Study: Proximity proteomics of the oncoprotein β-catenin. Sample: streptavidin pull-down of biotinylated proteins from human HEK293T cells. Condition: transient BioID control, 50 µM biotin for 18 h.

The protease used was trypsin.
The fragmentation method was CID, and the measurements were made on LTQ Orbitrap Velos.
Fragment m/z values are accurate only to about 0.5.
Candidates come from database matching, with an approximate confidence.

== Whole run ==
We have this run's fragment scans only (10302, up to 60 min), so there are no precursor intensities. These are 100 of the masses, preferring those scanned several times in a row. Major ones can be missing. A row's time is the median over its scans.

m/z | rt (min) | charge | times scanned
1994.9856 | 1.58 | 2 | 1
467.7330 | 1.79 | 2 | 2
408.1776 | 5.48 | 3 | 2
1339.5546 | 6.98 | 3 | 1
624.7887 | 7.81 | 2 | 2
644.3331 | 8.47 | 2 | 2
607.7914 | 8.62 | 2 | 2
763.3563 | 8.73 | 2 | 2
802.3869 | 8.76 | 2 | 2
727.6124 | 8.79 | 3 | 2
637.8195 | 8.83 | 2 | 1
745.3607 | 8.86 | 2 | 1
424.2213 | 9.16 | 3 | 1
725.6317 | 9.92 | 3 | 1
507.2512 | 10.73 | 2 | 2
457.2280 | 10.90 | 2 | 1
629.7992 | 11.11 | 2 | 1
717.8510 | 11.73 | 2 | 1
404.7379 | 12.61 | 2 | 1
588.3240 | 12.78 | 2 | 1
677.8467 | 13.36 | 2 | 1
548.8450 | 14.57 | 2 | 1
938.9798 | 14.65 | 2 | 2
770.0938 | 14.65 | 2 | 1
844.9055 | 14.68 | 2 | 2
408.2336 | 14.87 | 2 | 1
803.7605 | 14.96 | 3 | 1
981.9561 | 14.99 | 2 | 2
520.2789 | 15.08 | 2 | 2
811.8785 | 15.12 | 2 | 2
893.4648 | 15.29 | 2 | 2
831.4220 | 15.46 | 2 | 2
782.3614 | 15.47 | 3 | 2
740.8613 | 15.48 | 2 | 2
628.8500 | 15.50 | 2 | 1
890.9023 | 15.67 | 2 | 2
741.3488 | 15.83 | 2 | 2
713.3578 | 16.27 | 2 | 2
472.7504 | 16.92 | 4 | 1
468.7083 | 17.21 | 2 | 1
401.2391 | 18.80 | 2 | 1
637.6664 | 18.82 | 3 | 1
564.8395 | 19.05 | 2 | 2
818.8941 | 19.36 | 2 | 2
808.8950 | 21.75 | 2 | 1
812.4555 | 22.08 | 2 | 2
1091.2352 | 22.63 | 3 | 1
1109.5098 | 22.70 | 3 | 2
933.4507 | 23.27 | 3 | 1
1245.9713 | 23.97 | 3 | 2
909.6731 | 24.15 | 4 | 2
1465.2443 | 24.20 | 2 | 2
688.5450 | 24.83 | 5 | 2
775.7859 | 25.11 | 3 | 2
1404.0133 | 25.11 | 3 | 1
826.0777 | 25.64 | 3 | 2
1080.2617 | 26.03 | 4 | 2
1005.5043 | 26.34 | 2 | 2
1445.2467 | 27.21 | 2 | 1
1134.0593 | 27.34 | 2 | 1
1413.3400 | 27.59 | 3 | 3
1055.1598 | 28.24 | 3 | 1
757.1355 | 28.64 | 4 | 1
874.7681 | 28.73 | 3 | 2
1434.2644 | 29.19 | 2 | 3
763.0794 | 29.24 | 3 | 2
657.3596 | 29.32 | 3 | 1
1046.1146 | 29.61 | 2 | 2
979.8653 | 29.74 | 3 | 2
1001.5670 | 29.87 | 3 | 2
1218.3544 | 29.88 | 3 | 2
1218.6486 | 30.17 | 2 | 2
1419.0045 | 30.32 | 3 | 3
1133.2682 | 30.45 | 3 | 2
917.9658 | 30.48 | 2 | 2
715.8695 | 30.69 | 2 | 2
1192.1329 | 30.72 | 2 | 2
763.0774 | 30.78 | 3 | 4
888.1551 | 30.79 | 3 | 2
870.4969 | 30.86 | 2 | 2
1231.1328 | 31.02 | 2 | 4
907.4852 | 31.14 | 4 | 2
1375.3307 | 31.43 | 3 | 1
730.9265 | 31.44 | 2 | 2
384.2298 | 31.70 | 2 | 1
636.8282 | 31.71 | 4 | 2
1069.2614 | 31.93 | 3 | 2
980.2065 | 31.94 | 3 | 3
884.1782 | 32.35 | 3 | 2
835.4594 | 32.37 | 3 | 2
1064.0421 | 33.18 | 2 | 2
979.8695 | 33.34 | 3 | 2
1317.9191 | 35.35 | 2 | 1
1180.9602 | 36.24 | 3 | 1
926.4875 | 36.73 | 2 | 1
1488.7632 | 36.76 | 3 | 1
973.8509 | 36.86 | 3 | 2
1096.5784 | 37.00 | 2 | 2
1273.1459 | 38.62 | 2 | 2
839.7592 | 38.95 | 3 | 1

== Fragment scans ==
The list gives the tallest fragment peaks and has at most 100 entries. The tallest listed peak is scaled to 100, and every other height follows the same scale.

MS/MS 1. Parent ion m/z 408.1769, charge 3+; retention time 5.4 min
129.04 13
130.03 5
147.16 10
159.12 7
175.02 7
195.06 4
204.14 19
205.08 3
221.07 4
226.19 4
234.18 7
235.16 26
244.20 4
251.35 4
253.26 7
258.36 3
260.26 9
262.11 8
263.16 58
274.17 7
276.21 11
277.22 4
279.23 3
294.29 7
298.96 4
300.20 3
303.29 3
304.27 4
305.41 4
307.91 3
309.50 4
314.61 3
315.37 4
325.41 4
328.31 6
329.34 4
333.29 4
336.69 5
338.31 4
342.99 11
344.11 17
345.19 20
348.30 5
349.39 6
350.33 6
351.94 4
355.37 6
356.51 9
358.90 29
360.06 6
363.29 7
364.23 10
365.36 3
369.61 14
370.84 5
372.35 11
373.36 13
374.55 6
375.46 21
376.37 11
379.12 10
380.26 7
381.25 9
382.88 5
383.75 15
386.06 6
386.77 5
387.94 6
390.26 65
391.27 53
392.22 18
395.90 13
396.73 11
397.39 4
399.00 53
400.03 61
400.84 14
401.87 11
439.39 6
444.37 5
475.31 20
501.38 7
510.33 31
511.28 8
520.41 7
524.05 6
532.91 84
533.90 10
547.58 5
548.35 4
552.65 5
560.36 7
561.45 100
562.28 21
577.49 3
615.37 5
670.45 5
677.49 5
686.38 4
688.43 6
Annotation:
147.16,y1 +K
204.14,y2 +G
475.31,y9^2
532.91,y10^2 +D
561.45,y11^2 +G
159.12,b2 +TG
274.17,b3 +D
395.90,b8^2
510.33,b10^2 +ND
First choice: TGDDKGESNDGK 0.98
Source protein: Tyrosine-protein phosphatase non-receptor type 11 (PTPN11, Q06124)

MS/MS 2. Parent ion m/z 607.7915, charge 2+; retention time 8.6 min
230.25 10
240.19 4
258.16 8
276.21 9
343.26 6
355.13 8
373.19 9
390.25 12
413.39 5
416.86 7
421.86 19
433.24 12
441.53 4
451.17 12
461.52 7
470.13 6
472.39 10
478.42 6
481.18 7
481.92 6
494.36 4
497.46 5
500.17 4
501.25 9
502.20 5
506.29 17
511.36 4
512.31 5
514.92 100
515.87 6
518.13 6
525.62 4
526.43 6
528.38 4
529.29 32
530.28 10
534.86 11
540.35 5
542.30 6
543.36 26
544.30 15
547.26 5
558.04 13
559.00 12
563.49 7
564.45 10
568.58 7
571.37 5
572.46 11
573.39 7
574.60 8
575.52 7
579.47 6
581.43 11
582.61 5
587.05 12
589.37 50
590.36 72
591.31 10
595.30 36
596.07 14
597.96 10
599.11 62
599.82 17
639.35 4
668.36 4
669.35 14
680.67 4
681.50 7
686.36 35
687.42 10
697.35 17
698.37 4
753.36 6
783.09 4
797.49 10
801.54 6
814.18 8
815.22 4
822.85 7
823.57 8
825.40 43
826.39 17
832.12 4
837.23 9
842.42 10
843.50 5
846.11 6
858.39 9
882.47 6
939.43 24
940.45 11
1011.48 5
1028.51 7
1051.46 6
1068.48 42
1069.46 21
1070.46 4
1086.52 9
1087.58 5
Annotation:
276.21,y2 +EK
390.25,y3 +N
589.37,y5 +AQ
686.36,y6 +P
842.42,y7 +R
421.86,y7^2
1028.51,y9 +GE
514.92,y9^2
373.19,b4
529.29,b5 +R
697.35,b7 +PA
825.40,b8 +Q
939.43,b9 +N
1068.48,b10 +E
534.86,b10^2
258.16,y2-18
571.37,y5-18
668.36,y6-18
1011.48,y9-17
355.13,b4-18
512.31,b5-17
1051.46,b10-17
501.25,y4-17 or a5
669.35,y6-17 or a7
599.11,precursor-18^2
530.28,b5 M+1
687.42,y6 M+1
698.37,b7 M+1
826.39,b8 M+1
843.50,y7 M+1
940.45,b9 M+1
1069.46,b10 M+1
First choice: GEGERPAQNEK 0.99
Source protein: Heterogeneous nuclear ribonucleoprotein M (HNRNPM, P52272)

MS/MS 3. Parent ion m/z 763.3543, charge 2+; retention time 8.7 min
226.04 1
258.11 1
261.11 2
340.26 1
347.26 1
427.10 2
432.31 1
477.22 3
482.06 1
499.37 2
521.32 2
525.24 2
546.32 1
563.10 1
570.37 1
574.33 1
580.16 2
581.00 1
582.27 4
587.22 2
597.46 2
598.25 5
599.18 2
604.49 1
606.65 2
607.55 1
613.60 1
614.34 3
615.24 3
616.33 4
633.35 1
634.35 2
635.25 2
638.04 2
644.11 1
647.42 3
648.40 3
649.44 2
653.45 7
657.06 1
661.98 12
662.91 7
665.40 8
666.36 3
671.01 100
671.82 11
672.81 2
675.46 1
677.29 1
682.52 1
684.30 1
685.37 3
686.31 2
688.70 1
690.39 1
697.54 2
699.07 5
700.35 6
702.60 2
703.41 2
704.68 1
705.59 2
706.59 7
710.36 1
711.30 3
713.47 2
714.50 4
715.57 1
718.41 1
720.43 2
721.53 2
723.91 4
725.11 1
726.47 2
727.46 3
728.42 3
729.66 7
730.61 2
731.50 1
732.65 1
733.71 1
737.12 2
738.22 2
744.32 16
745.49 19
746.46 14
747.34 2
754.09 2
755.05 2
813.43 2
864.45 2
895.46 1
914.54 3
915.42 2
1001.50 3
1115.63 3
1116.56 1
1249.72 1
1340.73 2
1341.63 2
Annotation:
477.22,y4
614.34,y5 +H
685.37,y6 +A
914.54,y8 +TQ
1001.50,y9 +S
1115.63,y10 +N
671.01,y12^2 +PQ
706.59,y13^2 +A
661.98,y12-18^2
686.31,y6 M+1
915.42,y8 M+1
1116.56,y10 M+1
First choice: NAPQNSTQAHSENK 0.99
Source protein: Interferon-stimulated 20 kDa exonuclease-like 2 (ISG20L2, Q9H9L3)

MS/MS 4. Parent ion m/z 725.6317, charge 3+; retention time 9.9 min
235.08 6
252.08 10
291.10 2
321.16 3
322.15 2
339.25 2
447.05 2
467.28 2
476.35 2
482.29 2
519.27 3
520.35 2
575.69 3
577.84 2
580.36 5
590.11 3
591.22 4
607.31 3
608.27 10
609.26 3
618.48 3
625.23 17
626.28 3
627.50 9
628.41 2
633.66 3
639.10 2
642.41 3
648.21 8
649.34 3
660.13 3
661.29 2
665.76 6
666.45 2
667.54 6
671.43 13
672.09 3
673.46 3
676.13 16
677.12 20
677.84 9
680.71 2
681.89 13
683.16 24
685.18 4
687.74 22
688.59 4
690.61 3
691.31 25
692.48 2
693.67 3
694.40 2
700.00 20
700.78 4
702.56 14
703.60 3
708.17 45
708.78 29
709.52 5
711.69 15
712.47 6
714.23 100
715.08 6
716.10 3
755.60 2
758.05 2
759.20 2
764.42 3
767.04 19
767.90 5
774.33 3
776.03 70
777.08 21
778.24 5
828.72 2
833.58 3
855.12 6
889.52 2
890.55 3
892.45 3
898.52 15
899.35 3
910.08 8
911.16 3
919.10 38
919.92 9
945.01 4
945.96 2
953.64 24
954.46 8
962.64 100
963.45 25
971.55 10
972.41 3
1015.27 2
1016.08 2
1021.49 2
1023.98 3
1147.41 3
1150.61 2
Annotation:
519.27,y4
648.21,y5 +E
1021.49,y8 +EDE
1150.61,y9 +E
711.69,y11^2 +RD
776.03,y12^2 +E
919.10,y15^2 +GND
962.64,y16^2 +S
687.74,y17^3 +H
252.08,b2 +NH
339.25,b3 +S
625.23,b6 +GND
700.00,b12^2
971.55,b16^2
677.12,b17^3 +S
767.04,y12-18^2
608.27,b6-17
609.26,b6-17 M+1
626.28,b6 M+1
649.34,y5 M+1
First choice: NHSGNDERDEEDEERESK 0.99
Source protein: PHD finger protein 6 (PHF6, Q8IWS0)

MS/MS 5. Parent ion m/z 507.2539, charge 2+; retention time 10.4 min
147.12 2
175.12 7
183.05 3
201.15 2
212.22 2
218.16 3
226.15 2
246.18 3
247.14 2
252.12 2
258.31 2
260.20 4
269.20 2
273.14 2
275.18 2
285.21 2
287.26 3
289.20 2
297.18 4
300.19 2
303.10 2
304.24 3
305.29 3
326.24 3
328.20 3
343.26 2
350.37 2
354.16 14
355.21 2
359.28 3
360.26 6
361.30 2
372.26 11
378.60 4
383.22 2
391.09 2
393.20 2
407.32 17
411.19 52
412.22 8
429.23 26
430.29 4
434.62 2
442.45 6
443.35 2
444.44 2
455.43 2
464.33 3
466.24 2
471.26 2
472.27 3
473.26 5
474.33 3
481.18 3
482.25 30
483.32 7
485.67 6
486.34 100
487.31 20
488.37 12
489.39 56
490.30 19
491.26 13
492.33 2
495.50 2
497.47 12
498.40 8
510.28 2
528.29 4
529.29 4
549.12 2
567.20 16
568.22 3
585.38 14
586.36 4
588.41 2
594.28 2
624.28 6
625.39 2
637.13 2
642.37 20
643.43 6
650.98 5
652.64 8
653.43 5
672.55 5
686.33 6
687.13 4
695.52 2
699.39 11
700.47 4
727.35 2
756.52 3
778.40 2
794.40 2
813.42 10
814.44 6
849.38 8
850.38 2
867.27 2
Annotation:
218.16,y2 +AK
275.18,y3 +G
486.34,y6 +GGP
585.38,y7 +V
699.39,y9 +GG
756.52,y10 +G
813.42,y11 +G
407.32,y11^2
528.29,b7
183.05,b2-18
297.18,b4-18
354.16,b5-18
510.28,b7-18
567.20,b8-18
624.28,b9-18
778.40,b11-18
849.38,b12-18
287.26,a4
372.26,y4 or b5
411.19,b6-18 or y5-18
429.23,b6 or y5
642.37,y8 or b9
487.31,y6 M+1
568.22,b8-18 M+1
586.36,y7 M+1
700.47,y9 M+1
814.44,y11 M+1
850.38,b12-18 M+1
First choice: EAGGGGVGGPGAK 0.99
Source protein: SERPINE1 mRNA-binding protein 1 (SERBP1, Q8NC51)

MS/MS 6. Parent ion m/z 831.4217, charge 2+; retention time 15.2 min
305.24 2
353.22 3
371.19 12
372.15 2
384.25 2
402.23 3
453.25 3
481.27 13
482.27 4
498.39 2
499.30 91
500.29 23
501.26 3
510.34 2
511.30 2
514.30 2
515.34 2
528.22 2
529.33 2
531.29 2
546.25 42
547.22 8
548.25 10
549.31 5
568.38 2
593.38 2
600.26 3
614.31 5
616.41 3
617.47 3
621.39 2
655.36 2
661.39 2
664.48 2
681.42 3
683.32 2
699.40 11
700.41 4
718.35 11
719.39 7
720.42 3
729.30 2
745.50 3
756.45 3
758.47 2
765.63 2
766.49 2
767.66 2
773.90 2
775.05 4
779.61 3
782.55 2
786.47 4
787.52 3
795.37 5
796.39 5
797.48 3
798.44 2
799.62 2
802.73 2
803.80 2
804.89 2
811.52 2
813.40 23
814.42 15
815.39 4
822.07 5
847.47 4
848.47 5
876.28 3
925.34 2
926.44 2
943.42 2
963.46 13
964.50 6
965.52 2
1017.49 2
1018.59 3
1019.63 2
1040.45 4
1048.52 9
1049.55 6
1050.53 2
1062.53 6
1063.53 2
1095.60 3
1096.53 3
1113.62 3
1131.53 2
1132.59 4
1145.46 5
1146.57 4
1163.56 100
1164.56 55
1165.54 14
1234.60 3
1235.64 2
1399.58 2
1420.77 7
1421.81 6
Annotation:
305.24,y3 +SAK
402.23,y4 +P
614.31,y6 +DP
729.30,y7 +D
963.46,y9 +SF
1062.53,y10 +V
1163.56,y11 +T
1234.60,y12 +A
1420.77,y14 +GE
600.26,b6
699.40,b7 +V
786.47,b8 +S
1048.52,b10 +FD
384.25,y4-18
681.42,b7-18
758.47,a8
481.27,b5-18 or y5-18
499.30,y5 or b5
700.41,b7 M+1
964.50,y9 M+1
1049.55,b10 M+1
1063.53,y10 M+1
1164.56,y11 M+1
1235.64,y12 M+1
1421.81,y14 M+1
First choice: LKGEATVSFDDPPSAK 0.99
Source protein: RNA-binding protein FUS (FUS, P35637)

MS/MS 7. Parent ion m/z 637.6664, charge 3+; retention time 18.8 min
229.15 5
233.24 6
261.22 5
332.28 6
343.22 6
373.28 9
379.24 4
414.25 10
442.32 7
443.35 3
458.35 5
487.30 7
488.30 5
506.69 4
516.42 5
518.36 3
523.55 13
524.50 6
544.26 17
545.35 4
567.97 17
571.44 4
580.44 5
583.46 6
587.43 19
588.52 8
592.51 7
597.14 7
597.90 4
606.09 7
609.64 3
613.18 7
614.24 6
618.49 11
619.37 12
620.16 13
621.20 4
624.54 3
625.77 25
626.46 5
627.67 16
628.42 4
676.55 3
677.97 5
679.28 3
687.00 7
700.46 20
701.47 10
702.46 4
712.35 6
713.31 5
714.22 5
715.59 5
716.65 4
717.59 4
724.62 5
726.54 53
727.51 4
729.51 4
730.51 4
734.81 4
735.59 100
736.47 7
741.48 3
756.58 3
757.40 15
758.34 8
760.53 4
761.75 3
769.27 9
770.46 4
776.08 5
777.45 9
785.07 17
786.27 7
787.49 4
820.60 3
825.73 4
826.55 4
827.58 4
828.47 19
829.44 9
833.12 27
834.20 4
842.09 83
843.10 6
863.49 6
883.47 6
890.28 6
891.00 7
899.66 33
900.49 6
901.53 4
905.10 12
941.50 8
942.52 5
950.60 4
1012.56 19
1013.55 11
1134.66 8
Annotation:
458.35,y4
587.43,y5 +E
700.46,y6 +I
863.49,y7 +Y
950.60,y8 +S
1134.66,y10 +PS
567.97,y10^2
618.49,y11^2 +T
735.59,y13^2 +PH
785.07,y14^2 +V
842.09,y15^2 +N
899.66,y16^2 +D
229.15,b2 +LD
343.22,b3 +N
442.32,b4 +V
777.45,b7 +PHT
726.54,y13-18^2
833.12,y15-18^2
414.25,a4
769.27,b14-18^2 or b14-17^2
588.52,y5 M+1
701.47,y6 M+1
First choice: LDNVPHTPSSYIETLPK 0.99
Source protein: Nucleosome assembly protein 1-like 4 (NAP1L4, Q99733)

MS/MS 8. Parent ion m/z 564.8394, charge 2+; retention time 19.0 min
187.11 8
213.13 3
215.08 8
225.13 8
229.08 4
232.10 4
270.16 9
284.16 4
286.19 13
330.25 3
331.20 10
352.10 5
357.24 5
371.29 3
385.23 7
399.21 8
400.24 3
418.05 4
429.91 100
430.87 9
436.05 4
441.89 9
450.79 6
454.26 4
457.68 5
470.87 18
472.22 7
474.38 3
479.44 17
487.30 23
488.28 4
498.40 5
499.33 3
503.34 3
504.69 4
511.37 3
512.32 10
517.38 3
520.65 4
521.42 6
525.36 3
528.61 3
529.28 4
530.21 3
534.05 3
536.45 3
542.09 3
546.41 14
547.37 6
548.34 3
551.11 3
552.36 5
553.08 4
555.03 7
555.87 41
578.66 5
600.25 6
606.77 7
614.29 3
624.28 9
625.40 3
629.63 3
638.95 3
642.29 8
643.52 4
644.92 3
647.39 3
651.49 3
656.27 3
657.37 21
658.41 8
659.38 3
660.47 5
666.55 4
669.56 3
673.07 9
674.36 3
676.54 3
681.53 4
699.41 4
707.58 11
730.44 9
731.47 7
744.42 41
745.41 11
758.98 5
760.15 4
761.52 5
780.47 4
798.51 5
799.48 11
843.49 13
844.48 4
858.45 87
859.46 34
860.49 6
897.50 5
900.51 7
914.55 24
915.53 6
Annotation:
232.10,y2 +GR
331.20,y3 +V
487.30,y5 +GV
657.37,y7 +GL
744.42,y8 +S
843.49,y9 +V
914.55,y10 +A
286.19,b3 +TLA
385.23,b4 +V
472.22,b5 +S
529.28,b6 +G
642.29,b7 +L
699.41,b8 +G
798.51,b9 +V
454.26,b5-18
511.37,b6-18
624.28,b7-18
780.47,b9-18
187.11,a2
357.24,a4
555.87,precursor-18^2
488.28,y5 M+1
625.40,b7-18 M+1
658.41,y7 M+1
745.41,y8 M+1
844.48,y9 M+1
915.53,y10 M+1
First choice: TLAVSGLGVVGR 0.99
Source protein: DNA topoisomerase 2-alpha (TOP2A, P11388)

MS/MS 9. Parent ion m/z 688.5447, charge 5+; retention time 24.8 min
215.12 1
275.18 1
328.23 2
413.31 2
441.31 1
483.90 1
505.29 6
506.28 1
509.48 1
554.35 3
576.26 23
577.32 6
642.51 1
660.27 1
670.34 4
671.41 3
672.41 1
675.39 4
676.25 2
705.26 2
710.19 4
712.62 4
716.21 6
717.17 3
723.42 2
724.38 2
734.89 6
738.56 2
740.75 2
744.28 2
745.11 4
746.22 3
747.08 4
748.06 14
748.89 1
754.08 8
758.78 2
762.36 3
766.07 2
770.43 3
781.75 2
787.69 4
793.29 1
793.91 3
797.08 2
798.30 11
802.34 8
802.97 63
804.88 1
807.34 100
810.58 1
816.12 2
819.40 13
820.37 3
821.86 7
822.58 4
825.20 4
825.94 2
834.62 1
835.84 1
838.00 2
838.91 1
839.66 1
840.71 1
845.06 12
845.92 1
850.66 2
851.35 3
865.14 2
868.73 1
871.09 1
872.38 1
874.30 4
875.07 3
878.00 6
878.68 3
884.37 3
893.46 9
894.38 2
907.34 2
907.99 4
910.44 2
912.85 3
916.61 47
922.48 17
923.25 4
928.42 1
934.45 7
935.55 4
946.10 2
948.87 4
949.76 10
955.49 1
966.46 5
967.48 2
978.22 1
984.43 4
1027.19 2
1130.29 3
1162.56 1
Annotation:
505.29,y4
576.26,y5 +A
675.39,y6 +V
762.36,y7 +S
819.40,y8 +G
966.46,y9 +F
822.58,b15^2
893.46,b24^3
802.34,y8-17
922.48,b25^3 or y25-18^3
506.28,y4 M+1
577.32,y5 M+1
676.25,y6 M+1
820.37,y8 M+1
967.48,y9 M+1
First choice: TIFTGHTAVVEDVSWHLLHESLFGSVADDQK 0.99
Source protein: Histone-binding protein RBBP4 (RBBP4, Q09028)

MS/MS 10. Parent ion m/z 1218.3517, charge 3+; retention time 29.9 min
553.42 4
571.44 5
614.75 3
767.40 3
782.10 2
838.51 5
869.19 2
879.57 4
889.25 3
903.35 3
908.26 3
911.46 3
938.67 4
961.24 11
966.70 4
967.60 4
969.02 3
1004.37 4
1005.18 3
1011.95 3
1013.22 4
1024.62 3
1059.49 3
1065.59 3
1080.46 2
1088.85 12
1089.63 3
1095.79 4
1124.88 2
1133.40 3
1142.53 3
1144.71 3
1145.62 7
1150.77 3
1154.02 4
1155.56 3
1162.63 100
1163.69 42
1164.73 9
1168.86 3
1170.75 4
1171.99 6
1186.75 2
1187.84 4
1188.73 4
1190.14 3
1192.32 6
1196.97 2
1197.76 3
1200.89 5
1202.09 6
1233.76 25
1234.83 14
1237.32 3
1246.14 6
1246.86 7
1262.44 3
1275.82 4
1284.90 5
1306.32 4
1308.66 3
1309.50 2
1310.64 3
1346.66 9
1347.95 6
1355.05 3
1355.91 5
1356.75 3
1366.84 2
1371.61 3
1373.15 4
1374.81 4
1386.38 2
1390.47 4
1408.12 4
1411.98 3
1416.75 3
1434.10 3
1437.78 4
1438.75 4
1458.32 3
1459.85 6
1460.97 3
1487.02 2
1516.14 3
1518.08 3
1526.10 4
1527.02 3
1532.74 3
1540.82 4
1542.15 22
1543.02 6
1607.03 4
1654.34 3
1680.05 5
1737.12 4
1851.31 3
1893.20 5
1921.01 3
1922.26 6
Annotation:
879.57,y7
1065.59,y9 +SV
1162.63,y10 +P
1233.76,y11 +A
1346.66,y12 +L
1459.85,y13 +L
1542.15,y31^2
571.44,b6
767.40,b8 +PV
838.51,b9 +A
966.70,b11 +GA
1275.82,b14 +PLV
961.24,b21^2
1088.85,b24-18^2
1163.69,y10 M+1
1234.83,y11 M+1
1460.97,y13 M+1
First choice: VLSSAIPVAGAPLVTATTTAVSSVLLAPSVFQQTVTR 0.90
Source protein: mRNA-decapping enzyme 1A (DCP1A, Q9NPI6)

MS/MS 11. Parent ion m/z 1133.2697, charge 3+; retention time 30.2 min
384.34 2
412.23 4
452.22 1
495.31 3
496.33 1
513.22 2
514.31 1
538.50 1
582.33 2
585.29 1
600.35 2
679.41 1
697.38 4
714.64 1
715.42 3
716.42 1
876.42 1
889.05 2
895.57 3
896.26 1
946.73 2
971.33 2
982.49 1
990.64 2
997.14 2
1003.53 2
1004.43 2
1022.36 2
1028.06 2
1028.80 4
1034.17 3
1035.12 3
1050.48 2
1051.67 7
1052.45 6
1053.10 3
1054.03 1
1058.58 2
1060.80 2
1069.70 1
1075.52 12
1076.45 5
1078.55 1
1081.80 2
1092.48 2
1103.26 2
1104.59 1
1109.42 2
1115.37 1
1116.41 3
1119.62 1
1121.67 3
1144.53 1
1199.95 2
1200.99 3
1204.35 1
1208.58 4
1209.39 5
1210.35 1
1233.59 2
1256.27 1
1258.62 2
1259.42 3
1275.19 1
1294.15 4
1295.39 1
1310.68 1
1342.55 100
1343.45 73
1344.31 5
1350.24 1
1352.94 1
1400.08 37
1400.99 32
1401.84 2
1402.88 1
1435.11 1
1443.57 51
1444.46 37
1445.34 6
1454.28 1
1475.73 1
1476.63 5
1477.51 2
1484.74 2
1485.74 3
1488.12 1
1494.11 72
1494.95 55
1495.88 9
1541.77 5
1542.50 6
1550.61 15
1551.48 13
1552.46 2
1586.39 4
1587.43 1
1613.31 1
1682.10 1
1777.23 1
Annotation:
1075.52,y10
1208.58,y23^2
1342.55,y26^2 +PAV
1400.08,y27^2 +D
1443.57,y28^2 +S
1494.11,y29^2 +T
1550.61,y30^2 +L
1034.17,y30^3
412.23,b5
513.22,b6 +T
715.42,b8 +SD
1484.74,y29-18^2
495.31,b6-18
384.34,a5
496.33,b6-18 M+1
716.42,b8 M+1
1076.45,y10 M+1
First choice: GVAALTSDPAVQAIVLDTASDVLDKASSLIEEAK 0.90
Source protein: Talin-1 (TLN1, Q9Y490)

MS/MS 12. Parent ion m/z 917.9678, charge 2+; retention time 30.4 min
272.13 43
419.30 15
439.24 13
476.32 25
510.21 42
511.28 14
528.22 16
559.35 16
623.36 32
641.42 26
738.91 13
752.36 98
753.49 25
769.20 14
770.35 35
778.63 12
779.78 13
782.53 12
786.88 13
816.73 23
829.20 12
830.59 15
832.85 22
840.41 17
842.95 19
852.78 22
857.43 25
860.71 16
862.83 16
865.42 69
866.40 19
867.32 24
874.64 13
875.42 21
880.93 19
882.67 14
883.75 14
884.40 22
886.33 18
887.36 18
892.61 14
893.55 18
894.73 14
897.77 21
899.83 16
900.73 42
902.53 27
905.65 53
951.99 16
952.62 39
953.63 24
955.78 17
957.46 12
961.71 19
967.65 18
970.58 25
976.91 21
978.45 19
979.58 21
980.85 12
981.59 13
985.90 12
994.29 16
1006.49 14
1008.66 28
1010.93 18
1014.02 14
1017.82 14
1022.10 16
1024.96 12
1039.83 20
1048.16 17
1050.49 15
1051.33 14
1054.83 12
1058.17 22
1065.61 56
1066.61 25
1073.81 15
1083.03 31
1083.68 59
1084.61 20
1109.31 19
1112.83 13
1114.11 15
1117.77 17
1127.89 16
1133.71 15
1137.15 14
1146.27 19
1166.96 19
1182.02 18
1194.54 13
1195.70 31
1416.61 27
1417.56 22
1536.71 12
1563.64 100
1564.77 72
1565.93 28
Annotation:
272.13,y2 +PR
419.30,y3 +F
476.32,y4 +G
623.36,y5 +M[+15.9949]
752.36,y6 +E
865.42,y7 +I
978.45,y8 +L
1065.61,y9 +S
1194.54,y10 +E
528.22,b5
641.42,b6 +L
770.35,b7 +E
857.43,b8 +S
970.58,b9 +L
1083.68,b10 +I
1416.61,b13 +EM[+15.9949]G
1563.64,b14 +F
439.24,b4-18
510.21,b5-18
952.62,b9-18
511.28,b5-18 M+1
753.49,y6 M+1
866.40,y7 M+1
953.63,b9-18 M+1
1066.61,y9 M+1
1084.61,b10 M+1
1417.56,b13 M+1
1564.77,b14 M+1
First choice: [+42.0106]-AELTALESLIEM[+15.9949]GFPR 0.99
Source protein: UBX domain-containing protein 1 (UBXN1, Q04323)

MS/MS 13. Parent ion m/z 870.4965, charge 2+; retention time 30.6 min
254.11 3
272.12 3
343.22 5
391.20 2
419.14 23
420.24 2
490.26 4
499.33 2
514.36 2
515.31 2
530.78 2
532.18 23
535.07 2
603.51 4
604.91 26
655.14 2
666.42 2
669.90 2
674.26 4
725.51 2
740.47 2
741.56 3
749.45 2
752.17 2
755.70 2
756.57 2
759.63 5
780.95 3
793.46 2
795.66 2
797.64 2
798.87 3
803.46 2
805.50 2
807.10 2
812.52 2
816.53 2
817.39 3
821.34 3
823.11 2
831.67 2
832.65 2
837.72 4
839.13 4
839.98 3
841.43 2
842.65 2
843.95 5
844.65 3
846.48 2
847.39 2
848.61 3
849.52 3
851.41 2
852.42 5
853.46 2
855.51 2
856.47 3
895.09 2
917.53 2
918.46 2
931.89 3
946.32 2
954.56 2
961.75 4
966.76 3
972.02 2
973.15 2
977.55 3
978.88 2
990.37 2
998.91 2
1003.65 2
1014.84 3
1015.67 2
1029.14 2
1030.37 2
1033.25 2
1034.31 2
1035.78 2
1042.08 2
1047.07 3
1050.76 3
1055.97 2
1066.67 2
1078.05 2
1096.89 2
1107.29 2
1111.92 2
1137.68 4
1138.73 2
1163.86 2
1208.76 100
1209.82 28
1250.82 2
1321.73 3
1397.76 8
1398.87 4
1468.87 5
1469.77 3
Annotation:
343.22,y3 +APR
490.26,y4 +F
674.26,y6 +AL
1208.76,y11
604.91,y11^2
1321.73,y12 +L
419.14,b3 +[+42.0106]-TQF
532.18,b4 +L
1066.67,b9
1137.68,b10 +A
1250.82,b11 +L
1397.76,b12 +F
420.24,b3 M+1
1138.73,b10 M+1
1209.82,y11 M+1
1398.87,b12 M+1
First choice: [+42.0106]-TQFLPPNLLALFAPR 0.98
Source protein: U1 small nuclear ribonucleoprotein 70 kDa (SNRNP70, P08621)

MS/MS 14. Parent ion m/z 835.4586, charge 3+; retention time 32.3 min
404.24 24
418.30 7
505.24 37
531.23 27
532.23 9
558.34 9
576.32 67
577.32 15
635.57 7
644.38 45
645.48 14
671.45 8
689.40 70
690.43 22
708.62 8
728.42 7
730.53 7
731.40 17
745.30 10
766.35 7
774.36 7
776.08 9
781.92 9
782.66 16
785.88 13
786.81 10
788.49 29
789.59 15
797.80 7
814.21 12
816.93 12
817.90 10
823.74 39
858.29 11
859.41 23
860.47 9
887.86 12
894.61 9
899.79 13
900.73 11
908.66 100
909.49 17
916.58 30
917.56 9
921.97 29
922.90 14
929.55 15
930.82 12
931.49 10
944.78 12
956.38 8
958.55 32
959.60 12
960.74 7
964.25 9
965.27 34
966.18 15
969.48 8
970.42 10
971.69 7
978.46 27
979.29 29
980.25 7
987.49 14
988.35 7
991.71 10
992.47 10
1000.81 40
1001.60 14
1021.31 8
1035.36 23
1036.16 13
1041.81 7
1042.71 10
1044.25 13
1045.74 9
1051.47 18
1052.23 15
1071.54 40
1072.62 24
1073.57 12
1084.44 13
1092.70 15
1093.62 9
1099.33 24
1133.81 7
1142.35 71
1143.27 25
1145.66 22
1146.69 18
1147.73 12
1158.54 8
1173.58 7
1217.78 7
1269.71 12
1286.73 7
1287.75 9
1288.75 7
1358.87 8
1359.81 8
Annotation:
404.24,y4
505.24,y5 +T
576.32,y6 +A
689.40,y7 +L
788.49,y8 +V
916.58,y9 +Q
774.36,y15^2
823.74,y16^2 +V
931.49,y18^2 +SQ
987.49,y19^2 +I
1044.25,y20^2 +I
418.30,b4
531.23,b5 +I
731.40,b7 +IS
859.41,b8 +Q
958.55,b9 +V
1071.54,b10 +I
1158.54,b11 +S
1287.75,b12 +E
1358.87,b13 +A
730.53,b14^2 +T
908.66,b17^2 +EQV
965.27,b18^2 +L
1000.81,b19^2 +A
558.34,y6-18
1269.71,b12-18
635.57,b12-18^2
991.71,b19-18^2
1092.70,b21-18^2
1142.35,b22-18^2
644.38,b6 or b12^2
532.23,b5 M+1
577.32,y6 M+1
690.43,y7 M+1
789.59,y8 M+1
860.47,b8 M+1
917.56,y9 M+1
959.60,b9 M+1
1072.62,b10 M+1
1288.75,b12 M+1
1359.81,b13 M+1
First choice: AAFQIISQVISEATEQVLATTVGK 0.99
Source protein: A-kinase anchor protein 1, mitochondrial (AKAP1, Q92667)

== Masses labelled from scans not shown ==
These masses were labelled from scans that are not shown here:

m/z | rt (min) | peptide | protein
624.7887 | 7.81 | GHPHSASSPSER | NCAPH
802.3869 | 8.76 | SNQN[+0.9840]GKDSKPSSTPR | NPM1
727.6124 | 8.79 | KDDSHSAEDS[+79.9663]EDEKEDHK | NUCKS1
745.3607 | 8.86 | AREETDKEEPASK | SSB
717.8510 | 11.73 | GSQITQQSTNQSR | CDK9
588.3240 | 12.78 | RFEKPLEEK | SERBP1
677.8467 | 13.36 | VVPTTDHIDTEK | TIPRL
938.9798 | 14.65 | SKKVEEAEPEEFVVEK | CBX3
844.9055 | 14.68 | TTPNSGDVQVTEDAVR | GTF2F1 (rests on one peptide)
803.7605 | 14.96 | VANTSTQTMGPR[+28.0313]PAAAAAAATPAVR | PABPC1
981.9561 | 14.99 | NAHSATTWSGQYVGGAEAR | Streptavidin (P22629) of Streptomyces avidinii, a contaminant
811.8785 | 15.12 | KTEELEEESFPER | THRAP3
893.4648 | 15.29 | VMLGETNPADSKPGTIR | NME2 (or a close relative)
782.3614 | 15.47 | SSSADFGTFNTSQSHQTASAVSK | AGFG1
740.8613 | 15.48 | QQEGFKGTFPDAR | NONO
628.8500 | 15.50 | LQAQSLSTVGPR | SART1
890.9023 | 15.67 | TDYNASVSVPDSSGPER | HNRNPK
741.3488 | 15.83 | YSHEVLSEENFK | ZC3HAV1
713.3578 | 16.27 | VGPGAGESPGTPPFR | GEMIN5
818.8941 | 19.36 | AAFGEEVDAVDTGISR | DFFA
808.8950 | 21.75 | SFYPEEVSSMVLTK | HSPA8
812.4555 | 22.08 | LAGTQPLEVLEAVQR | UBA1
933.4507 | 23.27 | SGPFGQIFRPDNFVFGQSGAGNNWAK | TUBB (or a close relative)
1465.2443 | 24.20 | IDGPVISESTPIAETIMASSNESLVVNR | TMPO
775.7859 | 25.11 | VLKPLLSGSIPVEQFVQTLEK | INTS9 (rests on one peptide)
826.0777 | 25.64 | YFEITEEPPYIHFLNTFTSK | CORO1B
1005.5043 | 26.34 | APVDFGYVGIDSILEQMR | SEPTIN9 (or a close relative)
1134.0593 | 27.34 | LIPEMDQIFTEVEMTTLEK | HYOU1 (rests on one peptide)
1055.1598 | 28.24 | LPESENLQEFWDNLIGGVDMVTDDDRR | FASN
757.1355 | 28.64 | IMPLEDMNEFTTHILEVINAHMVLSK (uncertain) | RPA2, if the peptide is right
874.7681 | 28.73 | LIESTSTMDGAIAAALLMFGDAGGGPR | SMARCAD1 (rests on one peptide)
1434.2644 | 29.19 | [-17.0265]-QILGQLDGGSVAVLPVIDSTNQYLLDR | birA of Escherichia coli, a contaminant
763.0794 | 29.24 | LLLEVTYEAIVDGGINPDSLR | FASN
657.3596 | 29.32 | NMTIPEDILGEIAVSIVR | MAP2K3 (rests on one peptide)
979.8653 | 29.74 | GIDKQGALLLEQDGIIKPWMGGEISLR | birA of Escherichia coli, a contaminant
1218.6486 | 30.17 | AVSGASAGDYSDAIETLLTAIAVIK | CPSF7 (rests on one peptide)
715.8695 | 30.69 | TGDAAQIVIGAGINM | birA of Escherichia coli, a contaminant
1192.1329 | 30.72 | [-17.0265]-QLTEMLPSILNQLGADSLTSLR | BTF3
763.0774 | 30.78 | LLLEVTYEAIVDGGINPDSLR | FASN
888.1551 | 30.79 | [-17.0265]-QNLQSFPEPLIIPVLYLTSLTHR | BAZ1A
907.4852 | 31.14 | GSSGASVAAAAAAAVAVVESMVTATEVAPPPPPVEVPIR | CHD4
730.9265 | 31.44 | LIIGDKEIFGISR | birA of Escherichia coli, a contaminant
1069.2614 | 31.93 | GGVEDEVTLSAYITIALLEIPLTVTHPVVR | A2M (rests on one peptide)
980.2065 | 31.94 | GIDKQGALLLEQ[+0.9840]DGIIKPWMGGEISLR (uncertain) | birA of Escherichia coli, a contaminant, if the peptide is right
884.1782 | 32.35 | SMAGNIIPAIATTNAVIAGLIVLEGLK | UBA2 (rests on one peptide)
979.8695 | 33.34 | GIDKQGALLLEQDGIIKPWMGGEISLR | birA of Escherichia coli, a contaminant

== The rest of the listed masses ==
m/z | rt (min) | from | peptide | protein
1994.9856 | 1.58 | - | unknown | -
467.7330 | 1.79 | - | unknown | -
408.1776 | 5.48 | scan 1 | TGDDKGESNDGK | PTPN11
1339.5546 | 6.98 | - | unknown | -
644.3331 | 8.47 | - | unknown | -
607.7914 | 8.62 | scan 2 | GEGERPAQNEK | HNRNPM
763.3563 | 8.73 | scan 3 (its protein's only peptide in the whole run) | NAPQNSTQAHSENK | ISG20L2 (rests on one peptide)
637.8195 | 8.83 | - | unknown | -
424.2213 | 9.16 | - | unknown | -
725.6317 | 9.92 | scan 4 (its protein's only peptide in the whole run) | NHSGNDERDEEDEERESK | PHF6 (rests on one peptide)
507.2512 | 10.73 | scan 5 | EAGGGGVGGPGAK | SERBP1
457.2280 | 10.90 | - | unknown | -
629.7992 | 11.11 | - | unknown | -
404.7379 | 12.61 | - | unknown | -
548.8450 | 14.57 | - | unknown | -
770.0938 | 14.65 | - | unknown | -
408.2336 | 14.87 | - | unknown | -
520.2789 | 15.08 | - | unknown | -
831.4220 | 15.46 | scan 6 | LKGEATVSFDDPPSAK | FUS
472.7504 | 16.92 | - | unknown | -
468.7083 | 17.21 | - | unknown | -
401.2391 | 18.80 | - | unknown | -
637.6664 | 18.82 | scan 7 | LDNVPHTPSSYIETLPK | NAP1L4
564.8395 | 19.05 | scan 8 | TLAVSGLGVVGR | TOP2A
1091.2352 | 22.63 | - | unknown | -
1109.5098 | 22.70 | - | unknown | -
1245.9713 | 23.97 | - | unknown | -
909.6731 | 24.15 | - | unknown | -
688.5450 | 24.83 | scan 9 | TIFTGHTAVVEDVSWHLLHESLFGSVADDQK | RBBP4
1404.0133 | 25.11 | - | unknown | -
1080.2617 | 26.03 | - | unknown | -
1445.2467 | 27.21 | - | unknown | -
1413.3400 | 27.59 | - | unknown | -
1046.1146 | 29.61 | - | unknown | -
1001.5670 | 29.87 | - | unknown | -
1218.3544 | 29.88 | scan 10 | VLSSAIPVAGAPLVTATTTAVSSVLLAPSVFQQTVTR | DCP1A
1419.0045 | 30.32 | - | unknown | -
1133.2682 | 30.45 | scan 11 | GVAALTSDPAVQAIVLDTASDVLDKASSLIEEAK | TLN1
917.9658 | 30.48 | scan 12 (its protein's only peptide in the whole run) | [+42.0106]-AELTALESLIEM[+15.9949]GFPR | UBXN1 (rests on one peptide)
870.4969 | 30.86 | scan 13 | [+42.0106]-TQFLPPNLLALFAPR | SNRNP70
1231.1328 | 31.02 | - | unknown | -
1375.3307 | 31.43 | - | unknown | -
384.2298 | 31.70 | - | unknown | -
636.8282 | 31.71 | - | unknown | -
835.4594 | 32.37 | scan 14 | AAFQIISQVISEATEQVLATTVGK | AKAP1
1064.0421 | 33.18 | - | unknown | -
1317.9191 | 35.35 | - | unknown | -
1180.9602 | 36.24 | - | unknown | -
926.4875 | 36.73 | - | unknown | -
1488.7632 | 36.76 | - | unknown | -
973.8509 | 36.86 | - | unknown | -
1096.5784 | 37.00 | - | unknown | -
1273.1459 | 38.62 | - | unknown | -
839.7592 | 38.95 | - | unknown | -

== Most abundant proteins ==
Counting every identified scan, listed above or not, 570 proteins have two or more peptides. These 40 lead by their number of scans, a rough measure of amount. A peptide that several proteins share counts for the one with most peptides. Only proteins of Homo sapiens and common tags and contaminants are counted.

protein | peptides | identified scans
Bifunctional ligase/repressor BirA (birA, P06709, Escherichia coli), a common contaminant | 58 | 467
Fatty acid synthase (FASN, P49327) | 83 | 140
T-complex protein 1 subunit theta (CCT8, P50990) | 40 | 59
Heat shock 70 kDa protein 1A (HSPA1A, P0DMV8) | 26 | 41
Poly [ADP-ribose] polymerase 1 (PARP1, P09874) | 32 | 40
Elongation factor 1-alpha 1 (EEF1A1, P68104) (or a close relative) | 23 | 38
Non-POU domain-containing octamer-binding protein (NONO, Q15233) | 26 | 37
SERPINE1 mRNA-binding protein 1 (SERBP1, Q8NC51) | 19 | 35
Heterogeneous nuclear ribonucleoprotein U (HNRNPU, Q00839) | 26 | 34
Nucleophosmin (NPM1, P06748) | 14 | 33
Talin-1 (TLN1, Q9Y490) | 28 | 32
Endoplasmic reticulum chaperone BiP (HSPA5, P11021) | 27 | 32
Src substrate cortactin (CTTN, Q14247) | 27 | 31
Tubulin alpha-1B chain (TUBA1B, P68363) (or a close relative) | 20 | 31
Eukaryotic translation initiation factor 4B (EIF4B, P23588) | 23 | 30
Splicing factor, proline- and glutamine-rich (SFPQ, P23246) | 20 | 30
Heat shock cognate 71 kDa protein (HSPA8, P11142) | 22 | 29
Heterogeneous nuclear ribonucleoproteins A2/B1 (HNRNPA2B1, P22626) | 20 | 29
Heterogeneous nuclear ribonucleoprotein K (HNRNPK, P61978) | 18 | 25
Streptavidin (P22629, Streptomyces avidinii), a common contaminant | 5 | 25
Albumin (ALB, P02768) | 4 | 24
Vimentin (VIM, P08670) | 20 | 23
Elongation factor 2 (EEF2, P13639) | 17 | 23
Heterogeneous nuclear ribonucleoprotein A1 (HNRNPA1, P09651) | 16 | 22
Microtubule-associated protein 4 (MAP4, P27816) | 20 | 21
Myosin-9 (MYH9, P35579) | 17 | 21
RuvB-like 1 (RUVBL1, Q9Y265) | 17 | 21
TIP41-like protein (TIPRL, O75663) | 14 | 21
Filamin-A (FLNA, P21333) | 18 | 20
Signal recognition particle subunit SRP68 (SRP68, Q9UHB9) | 17 | 20
Cold shock domain-containing protein E1 (CSDE1, O75534) | 16 | 20
Splicing factor 3B subunit 1 (SF3B1, O75533) | 16 | 20
Alpha-enolase (ENO1, P06733) | 16 | 19
Stathmin (STMN1, P16949) | 15 | 18
Nucleolin (NCL, P19338) | 14 | 18
Poly(rC)-binding protein 1 (PCBP1, Q15365) | 4 | 18
ATP-dependent RNA helicase A (DHX9, Q08211) | 16 | 17
Heterogeneous nuclear ribonucleoprotein R (HNRNPR, O43390) | 15 | 17
Vigilin (HDLBP, Q00341) | 13 | 17
Nuclear migration protein nudC (NUDC, Q9Y266) | 13 | 17